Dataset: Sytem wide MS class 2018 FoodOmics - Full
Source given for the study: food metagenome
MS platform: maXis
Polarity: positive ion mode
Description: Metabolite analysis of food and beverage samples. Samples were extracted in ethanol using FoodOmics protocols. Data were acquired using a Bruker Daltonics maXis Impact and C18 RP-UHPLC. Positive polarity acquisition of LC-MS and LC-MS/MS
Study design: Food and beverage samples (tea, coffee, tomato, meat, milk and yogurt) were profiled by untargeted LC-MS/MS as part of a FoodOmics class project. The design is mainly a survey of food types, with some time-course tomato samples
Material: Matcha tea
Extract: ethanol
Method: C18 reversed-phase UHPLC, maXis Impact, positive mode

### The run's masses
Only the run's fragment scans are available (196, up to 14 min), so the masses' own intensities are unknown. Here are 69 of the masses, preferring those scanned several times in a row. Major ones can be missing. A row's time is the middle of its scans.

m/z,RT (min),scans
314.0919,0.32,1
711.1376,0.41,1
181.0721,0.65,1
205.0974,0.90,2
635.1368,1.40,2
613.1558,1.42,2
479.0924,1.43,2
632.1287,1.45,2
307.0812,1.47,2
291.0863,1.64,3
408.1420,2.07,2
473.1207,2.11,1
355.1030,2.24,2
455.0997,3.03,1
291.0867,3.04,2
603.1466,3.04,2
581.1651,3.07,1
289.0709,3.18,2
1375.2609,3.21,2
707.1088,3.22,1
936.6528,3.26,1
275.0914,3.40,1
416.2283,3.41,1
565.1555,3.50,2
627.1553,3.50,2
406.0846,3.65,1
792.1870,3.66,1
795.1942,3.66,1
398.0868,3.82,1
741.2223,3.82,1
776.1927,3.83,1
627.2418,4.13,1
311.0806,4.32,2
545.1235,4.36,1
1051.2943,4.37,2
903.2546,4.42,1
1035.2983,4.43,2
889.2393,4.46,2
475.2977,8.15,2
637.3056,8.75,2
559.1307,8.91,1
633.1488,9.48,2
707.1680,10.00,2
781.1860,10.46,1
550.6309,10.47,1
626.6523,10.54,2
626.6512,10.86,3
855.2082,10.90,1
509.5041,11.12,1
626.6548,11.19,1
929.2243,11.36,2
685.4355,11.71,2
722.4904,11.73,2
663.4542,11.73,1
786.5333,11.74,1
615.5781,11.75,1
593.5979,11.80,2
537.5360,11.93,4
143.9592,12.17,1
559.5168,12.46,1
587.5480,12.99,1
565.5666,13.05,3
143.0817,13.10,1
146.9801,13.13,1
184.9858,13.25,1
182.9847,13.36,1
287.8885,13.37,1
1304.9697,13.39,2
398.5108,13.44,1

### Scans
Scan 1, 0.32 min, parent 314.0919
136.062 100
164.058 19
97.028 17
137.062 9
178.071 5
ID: Likely 5'-Deoxy-5'-(methylsulfinyl)adenosine, C[S+]([O-])CC1OC(n2cnc3c(N)ncnc32)C(O)C1O (C11H15N5O4S, [M+H]+). Confidence 0.71. Class: 5'-deoxyribonucleosides.
Possible structures for C11H15N5O4S [M+H]+ (probability):
5'-Deoxy-5'-(methylsulfinyl)adenosine, C[S+]([O-])CC1OC(n2cnc3c(N)ncnc32)C(O)C1O 71%
something else 29%
Annotated peaks:
164.058 C8H8N2O2+•
136.062 C5H6N5+ protonated adenine
97.028 C5H5O2+

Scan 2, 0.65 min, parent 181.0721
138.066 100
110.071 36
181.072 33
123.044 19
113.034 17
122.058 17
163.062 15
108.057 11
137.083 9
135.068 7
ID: Neutral formula C7H8N4O2 ([M+H]+); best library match Theobromine, SMILES Cn1cnc2c1c(=O)[nH]c(=O)n2C. Belongs to Organoheterocyclic compounds / Imidazopyrimidines.
Annotated peaks:
181.072 precursor
163.062 C7H7N4O+
138.066 C6H8N3O+
137.083 C6H9N4+
122.058 C5H6N4+•
113.034 C4H5N2O2+
110.071 C5H8N3+

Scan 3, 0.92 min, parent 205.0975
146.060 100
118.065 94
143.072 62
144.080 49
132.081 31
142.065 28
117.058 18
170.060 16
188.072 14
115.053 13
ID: [M+H]+, C11H12N2O2, NC(Cc1c[nH]c2ccccc12)C(=O)O, Tryptophan [level 2]. Compound class: Organoheterocyclic compounds > Indoles and derivatives.
Annotated peaks:
170.060 C11H8NO+
146.060 C9H8NO+
144.080 C10H10N+
142.065 C10H8N+
132.081 C9H10N+ (*Cc1c[nH]c2ccccc12)
118.065 C8H8N+ (*c1c[nH]c2ccccc12)
117.058 C8H7N+•
115.053 C9H7+

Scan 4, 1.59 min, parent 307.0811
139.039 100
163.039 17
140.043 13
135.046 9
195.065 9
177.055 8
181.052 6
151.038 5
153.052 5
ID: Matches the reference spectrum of Epigallocatechin. Formula C15H14O7, ion [M+H]+, structure Oc1cc(O)c2c(c1)OC(c1cc(O)c(O)c(O)c1)C(O)C2. Compound class: Phenylpropanoids and polyketides / Flavonoids.
Annotated peaks:
195.065 C10H11O4+
177.055 C10H9O3+
163.039 C9H7O3+
139.039 C7H7O3+

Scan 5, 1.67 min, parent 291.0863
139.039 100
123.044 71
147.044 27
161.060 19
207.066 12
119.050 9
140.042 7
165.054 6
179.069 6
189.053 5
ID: [M+H]+, C15H14O6, c1cc(O)c(O)cc1C1Oc2cc(O)cc(O)c2CC1O, epicatechin [level 2] The spectrum does not separate it from 3`,4,4`,5,7-Pentahydroxyflavan (Oc1cc(O)c2c(c1)OC(c1ccc(O)c(O)c1)CC2O). Compound class: Phenylpropanoids and polyketides > Flavonoids.
Annotated peaks:
207.066 C11H11O4+
165.054 C9H9O3+
161.060 C10H9O2+
147.044 C9H7O2+
139.039 C7H7O3+
123.044 C7H7O2+
119.050 C8H7O+

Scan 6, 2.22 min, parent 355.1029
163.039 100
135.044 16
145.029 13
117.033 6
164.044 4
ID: [M+H]+, C16H18O9, O=C(C=Cc1ccc(O)c(O)c1)OC1CC(O)(C(=O)O)CC(O)C1O, Chlorogenic Acid [level 2] Ambiguous: Cryptochlorogenic acid (O=C(C=Cc1ccc(O)c(O)c1)OC1C(O)CC(O)(C(=O)O)CC1O) fits too. Class: Organooxygen compounds.
Annotated peaks:
163.039 C9H7O3+
145.029 C9H5O2+
135.044 C8H7O2+
117.033 C8H5O+

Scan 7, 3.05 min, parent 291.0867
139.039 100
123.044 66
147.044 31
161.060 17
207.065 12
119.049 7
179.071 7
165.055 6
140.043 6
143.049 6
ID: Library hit: epicatechin; C15H14O6; [M+H]+; c1c(O)cc(O)c2c1OC(c1ccc(O)c(O)c1)C(O)C2. Alternative with the same formula: 3`,4,4`,5,7-Pentahydroxyflavan (Oc1cc(O)c2c(c1)OC(c1ccc(O)c(O)c1)CC2O). Belongs to Phenylpropanoids and polyketides / Flavonoids.
Annotated peaks:
207.065 C11H11O4+
179.071 C10H11O3+
165.055 C9H9O3+
161.060 C10H9O2+
147.044 C9H7O2+
143.049 C10H7O+
139.039 C7H7O3+
123.044 C7H7O2+
119.049 C8H7O+

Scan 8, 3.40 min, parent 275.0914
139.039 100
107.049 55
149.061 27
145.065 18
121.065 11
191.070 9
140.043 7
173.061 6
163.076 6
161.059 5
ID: Afzelechin, C15H14O5, [M+H]+, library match (level 2). SMILES Oc1ccc(C2Oc3cc(O)cc(O)c3CC2O)cc1. (Flavonoids).
Annotated peaks:
191.070 C11H11O3+
173.061 C11H9O2+
163.076 C10H11O2+
149.061 C9H9O2+
145.065 C10H9O+
139.039 C7H7O3+
121.065 C8H9O+
107.049 C7H7O+ hydroxybenzyl

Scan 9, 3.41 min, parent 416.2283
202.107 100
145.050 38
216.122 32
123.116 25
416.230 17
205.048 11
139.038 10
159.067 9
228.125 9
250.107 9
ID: C20H34NO8+; most likely C20H33NO8 as [M+H]+. No structure assigned. A better scan would help confirm this. Confidence 0.89.
Annotated peaks:
416.230 precursor
202.107 C9H16NO4+
145.050 C6H9O4+

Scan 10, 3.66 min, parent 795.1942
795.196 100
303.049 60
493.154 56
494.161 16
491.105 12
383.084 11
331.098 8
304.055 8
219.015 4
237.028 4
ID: C33H40NaO21+; most likely C33H40O21 as [M+Na]+. No structure assigned. Confidence 0.99. Class: Flavonoids.
Possible structures for C33H40O21 [M+Na]+ (probability):
quercetin-3-O-glc-1-3-rham-1-6-glucoside, CC1OC(OCC2OC(Oc3c(-c4ccc(O)c(O)c4)oc4cc(O)cc(O)c4c3=O)C(O)C(O)C2O)C(O)C(OC2OC(CO)C(O)C(O)C2O)C1O 11%
Quercetin 3-O-glucosylrutinoside, CC1OC(OCC2OC(Oc3c(-c4ccc(O)c(O)c4)oc4cc(O)cc(O)c4c3=O)C(O)C(O)C2O)C(O)C(O)C1OC1OC(CO)C(O)C(O)C1O 4%
something else 85%
Annotated peaks:
795.196 precursor
493.154 C18H30NaO14+
303.049 C15H11O7+

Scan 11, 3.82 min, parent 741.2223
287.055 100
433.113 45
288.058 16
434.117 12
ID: C33H41O19+; most likely C33H40O19 as [M+H]+. No structure assigned. Confidence 1.00. Class: Flavonoids.
Possible structures for C33H40O19 [M+H]+ (probability):
CC1OC(Oc2cc(O)c3c(=O)c(OC4OC(C)C(O)C(O)C4OC4OC(CO)C(O)C(O)C4O)c(-c4ccc(O)cc4)oc3c2)C(O)C(O)C1O 13%
CC1OC(Oc2cc(O)c3c(=O)c(OC4OC(C)C(OC5OC(CO)C(O)C(O)C5O)C(O)C4O)c(-c4ccc(O)cc4)oc3c2)C(O)C(O)C1O 13%
Kaempferol-3-Glucoside-2''-Rhamnoside-7-Rhamnoside, CC1OC(Oc2cc(O)c3c(=O)c(OC4OC(CO)C(O)C(O)C4OC4OC(C)C(O)C(O)C4O)c(-c4ccc(O)cc4)oc3c2)C(O)C(O)C1O 8%
CC1OC(Oc2c(-c3ccc(O)cc3)oc3cc(OC4OC(CO)C(O)C(O)C4OC4OC(C)C(O)C(O)C4O)cc(O)c3c2=O)C(O)C(O)C1O 8%
something else 58%
Annotated peaks:
433.113 C21H21O10+
287.055 C15H11O6+

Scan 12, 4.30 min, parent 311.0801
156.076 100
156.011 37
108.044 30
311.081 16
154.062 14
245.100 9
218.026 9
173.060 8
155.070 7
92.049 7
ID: Likely Sulfadimethoxine, COc1cc(NS(=O)(=O)c2ccc(N)cc2)nc(OC)n1 (C12H14N4O4S, [M+H]+). Confidence 0.79. Class: Benzene and substituted derivatives.
Possible structures for C12H14N4O4S [M+H]+ (probability):
Sulfadimethoxine, COc1cc(NS(=O)(=O)c2ccc(N)cc2)nc(OC)n1 79%
sulphamoprine, COc1cc(OC)nc(NS(=O)(=O)c2ccc(N)cc2)n1 9%
Sulfadoxine, COc1ncnc(NS(=O)(=O)c2ccc(N)cc2)c1OC 5%
something else 7%
Annotated peaks:
311.081 precursor
156.076 C6H10N3O2+ (*Nc1cc(OC)nc(OC)n1)
155.070 C8H11O3+
108.044 C6H6NO+
92.049 C6H6N+ (*c1ccc(N)cc1)

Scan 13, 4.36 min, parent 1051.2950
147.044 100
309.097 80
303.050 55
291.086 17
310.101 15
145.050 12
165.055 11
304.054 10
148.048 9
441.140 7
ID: C47H55O27+; most likely C47H54O27 as [M+H]+. No structure assigned. Confidence 0.97. Class: Flavonoids.
Possible structures for C47H54O27 [M+H]+ (probability):
Camelliquercetiside A, CC1OC(OCC2OC(Oc3c(-c4ccc(O)c(O)c4)oc4cc(O)cc(O)c4c3=O)C(OC(=O)C=Cc3ccc(O)cc3)C(OC3OCC(O)C(O)C3O)C2O)C(O)C(OC2OC(CO)C(O)C(O)C2O)C1O 11%
something else 89%
Annotated peaks:
441.140 C20H25O11+
309.097 C15H17O7+
303.050 C15H11O7+
291.086 C15H15O6+
165.055 C9H9O3+
147.044 C9H7O2+
145.050 C6H9O4+

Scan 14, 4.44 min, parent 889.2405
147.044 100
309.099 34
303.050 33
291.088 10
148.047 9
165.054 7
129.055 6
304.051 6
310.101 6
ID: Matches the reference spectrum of camelliquercetiside C. Formula C41H44O22, ion [M+H]+, structure CC1OC(OCC2OC(Oc3c(-c4ccc(O)c(O)c4)oc4cc(O)cc(O)c4c3=O)C(OC(=O)C=Cc3ccc(O)cc3)C(OC3OCC(O)C(O)C3O)C2O)C(O)C(O)C1O. A positional isomer or stereoisomer could give the same spectrum. (Phenylpropanoids and polyketides > Flavonoids).
Annotated peaks:
303.050 C15H11O7+
291.088 C15H15O6+
165.054 C9H9O3+
147.044 C9H7O2+
129.055 C6H9O3+

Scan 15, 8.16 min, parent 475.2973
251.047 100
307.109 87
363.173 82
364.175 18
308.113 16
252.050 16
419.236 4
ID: C28H44O4P+; most likely C28H43O4P as [M+H]+. No structure assigned. Confidence 0.90. Class: Organic phosphoric acids and derivatives.
Annotated peaks:
419.236 C24H36O4P+
363.173 C20H28O4P+
307.109 C16H20O4P+
251.047 C12H12O4P+

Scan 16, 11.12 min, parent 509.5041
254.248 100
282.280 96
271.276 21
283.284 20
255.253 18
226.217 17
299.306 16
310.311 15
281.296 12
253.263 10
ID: [M+H]+ of C32H64N2O2; a weak lead is N-[2-(tetradecanoylamino)ethyl]hexadecanamide, CCCCCCCCCCCCCCCC(=O)NCCNC(=O)CCCCCCCCCCCCC or something close to it. Confidence 0.50. Class: Fatty Acyls.
Annotated peaks:
310.311 C20H40NO+
299.306 C18H39N2O+
282.280 C18H36NO+
281.296 C18H37N2+
254.248 C16H32NO+
226.217 C14H28NO+

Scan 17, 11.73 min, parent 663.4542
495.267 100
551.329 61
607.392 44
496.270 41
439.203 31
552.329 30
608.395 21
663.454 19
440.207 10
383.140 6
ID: [M+H]+ of Tris(2,4-di-tert-butylphenyl)phosphate (C42H63O4P); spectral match. CC(C)(C)c1ccc(OP(=O)(Oc2ccc(C(C)(C)C)cc2C(C)(C)C)Oc2ccc(C(C)(C)C)cc2C(C)(C)C)c(C(C)(C)C)c1. Class: Organic phosphoric acids and derivatives.
Annotated peaks:
663.454 precursor
607.392 C38H56O4P+
551.329 C34H48O4P+
495.267 C30H40O4P+
439.203 C26H32O4P+

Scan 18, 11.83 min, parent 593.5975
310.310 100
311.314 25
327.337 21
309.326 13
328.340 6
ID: Likely CCCCCCCCCCCCCCCCCC(=O)NCCNC(=O)CCCCCCCCCCCCCCCCC or a close isomer (C38H76N2O2, [M+H]+). Confidence 0.75. Class: Fatty Acyls.
Annotated peaks:
327.337 C20H43N2O+
310.310 C20H40NO+
309.326 C20H41N2+

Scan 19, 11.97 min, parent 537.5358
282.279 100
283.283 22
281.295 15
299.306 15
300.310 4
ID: [M+H]+ of C34H68N2O2; a weak lead is N-[2-(hexadecanoylamino)ethyl]hexadecanamide, CCCCCCCCCCCCCCCC(=O)NCCNC(=O)CCCCCCCCCCCCCCC or something close to it. Confidence 0.68. Class: Fatty Acyls.
Annotated peaks:
299.306 C18H39N2O+
282.279 C18H36NO+
281.295 C18H37N2+

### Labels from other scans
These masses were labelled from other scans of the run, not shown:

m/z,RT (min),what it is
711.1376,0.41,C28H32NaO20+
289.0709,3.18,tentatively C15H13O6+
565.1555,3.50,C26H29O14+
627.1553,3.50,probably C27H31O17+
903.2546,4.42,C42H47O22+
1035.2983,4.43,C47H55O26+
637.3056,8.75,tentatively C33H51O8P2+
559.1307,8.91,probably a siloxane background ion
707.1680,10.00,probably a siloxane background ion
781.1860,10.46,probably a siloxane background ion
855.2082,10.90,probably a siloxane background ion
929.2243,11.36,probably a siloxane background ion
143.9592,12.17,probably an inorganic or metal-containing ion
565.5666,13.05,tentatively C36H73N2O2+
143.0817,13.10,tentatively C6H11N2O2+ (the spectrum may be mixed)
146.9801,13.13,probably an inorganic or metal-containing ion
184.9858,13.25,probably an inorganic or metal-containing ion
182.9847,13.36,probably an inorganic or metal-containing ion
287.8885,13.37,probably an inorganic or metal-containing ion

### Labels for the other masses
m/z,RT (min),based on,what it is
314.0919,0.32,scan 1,"likely 5'-Deoxy-5'-(methylsulfinyl)adenosine, C11H15N5O4S [M+H]+"
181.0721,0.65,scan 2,"putatively Theobromine, C7H8N4O2 [M+H]+"
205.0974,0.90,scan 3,"putatively Tryptophan, C11H12N2O2 [M+H]+"
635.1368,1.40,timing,probably [2M+Na]+ of the molecule that gives 307.0812 (putatively Epigallocatechin)
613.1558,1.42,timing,probably [2M+H]+ of the molecule that gives 307.0812 (putatively Epigallocatechin)
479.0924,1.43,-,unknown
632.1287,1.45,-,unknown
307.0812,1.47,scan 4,"putatively Epigallocatechin, C15H14O7 [M+H]+"
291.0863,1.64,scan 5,"putatively epicatechin or an isomer, C15H14O6 [M+H]+"
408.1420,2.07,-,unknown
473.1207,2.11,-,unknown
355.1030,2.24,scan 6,"putatively Chlorogenic Acid or an isomer, C16H18O9 [M+H]+"
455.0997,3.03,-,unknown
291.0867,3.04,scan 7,"putatively epicatechin or an isomer, C15H14O6 [M+H]+"
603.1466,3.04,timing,probably [2M+Na]+ of the molecule that gives 291.0867 (putatively epicatechin or an isomer)
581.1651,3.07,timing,probably [2M+H]+ of the molecule that gives 291.0867 (putatively epicatechin or an isomer)
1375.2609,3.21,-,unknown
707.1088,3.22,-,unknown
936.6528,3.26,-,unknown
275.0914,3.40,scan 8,"putatively Afzelechin, C15H14O5 [M+H]+"
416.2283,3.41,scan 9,probably C20H33NO8 [M+H]+
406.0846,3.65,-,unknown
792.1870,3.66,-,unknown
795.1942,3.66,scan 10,probably C33H40O21 [M+Na]+
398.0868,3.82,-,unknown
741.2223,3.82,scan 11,probably C33H40O19 [M+H]+
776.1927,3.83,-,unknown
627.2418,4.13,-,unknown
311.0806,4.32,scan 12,"likely Sulfadimethoxine, C12H14N4O4S [M+H]+, often an added standard"
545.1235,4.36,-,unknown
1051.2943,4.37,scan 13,probably C47H54O27 [M+H]+
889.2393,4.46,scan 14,"putatively camelliquercetiside C or an isomer, C41H44O22 [M+H]+"
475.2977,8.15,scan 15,probably C28H43O4P [M+H]+
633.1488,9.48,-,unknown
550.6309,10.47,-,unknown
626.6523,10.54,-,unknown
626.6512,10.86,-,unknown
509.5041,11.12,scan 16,"tentatively N-[2-(tetradecanoylamino)ethyl]hexadecanamide or an isomer, C32H64N2O2 [M+H]+, usually a lab contaminant"
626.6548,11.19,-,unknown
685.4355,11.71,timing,"probably [M+Na]+ of the molecule that gives 663.4542 (putatively Tris(2,4-di-tert-butylphenyl)phosphate), usually a lab contaminant"
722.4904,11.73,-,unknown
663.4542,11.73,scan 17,"putatively Tris(2,4-di-tert-butylphenyl)phosphate, C42H63O4P [M+H]+, usually a lab contaminant"
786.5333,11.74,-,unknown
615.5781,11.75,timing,"probably [M+Na]+ of the molecule that gives 593.5979 (C38H76N2O2), usually a lab contaminant"
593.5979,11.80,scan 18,"likely CCCCCCCCCCCCCCCCCC(=O)NCCNC(=O)CCCCCCCCCCCCCCCCC or an isomer, C38H76N2O2 [M+H]+, usually a lab contaminant"
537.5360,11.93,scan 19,"tentatively N-[2-(hexadecanoylamino)ethyl]hexadecanamide or an isomer, C34H68N2O2 [M+H]+, usually a lab contaminant"
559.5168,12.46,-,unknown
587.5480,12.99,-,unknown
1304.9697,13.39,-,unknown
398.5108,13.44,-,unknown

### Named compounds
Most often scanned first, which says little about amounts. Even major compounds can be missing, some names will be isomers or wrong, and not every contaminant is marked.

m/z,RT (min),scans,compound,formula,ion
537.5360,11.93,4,"tentatively N-[2-(hexadecanoylamino)ethyl]hexadecanamide or an isomer, usually a lab contaminant",C34H68N2O2,[M+H]+
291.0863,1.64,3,putatively epicatechin or an isomer,C15H14O6,[M+H]+
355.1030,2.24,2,putatively Chlorogenic Acid or an isomer,C16H18O9,[M+H]+
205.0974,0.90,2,putatively Tryptophan,C11H12N2O2,[M+H]+
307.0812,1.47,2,putatively Epigallocatechin,C15H14O7,[M+H]+
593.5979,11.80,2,"likely CCCCCCCCCCCCCCCCCC(=O)NCCNC(=O)CCCCCCCCCCCCCCCCC or an isomer, usually a lab contaminant",C38H76N2O2,[M+H]+
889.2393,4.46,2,putatively camelliquercetiside C or an isomer,C41H44O22,[M+H]+
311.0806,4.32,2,"likely Sulfadimethoxine, often an added standard",C12H14N4O4S,[M+H]+
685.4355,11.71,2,"putatively Tris(2,4-di-tert-butylphenyl)phosphate, usually a lab contaminant",C42H63O4P,probably [M+Na]+
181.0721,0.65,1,putatively Theobromine,C7H8N4O2,[M+H]+
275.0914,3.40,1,putatively Afzelechin,C15H14O5,[M+H]+
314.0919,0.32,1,likely 5'-Deoxy-5'-(methylsulfinyl)adenosine,C11H15N5O4S,[M+H]+
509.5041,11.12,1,"tentatively N-[2-(tetradecanoylamino)ethyl]hexadecanamide or an isomer, usually a lab contaminant",C32H64N2O2,[M+H]+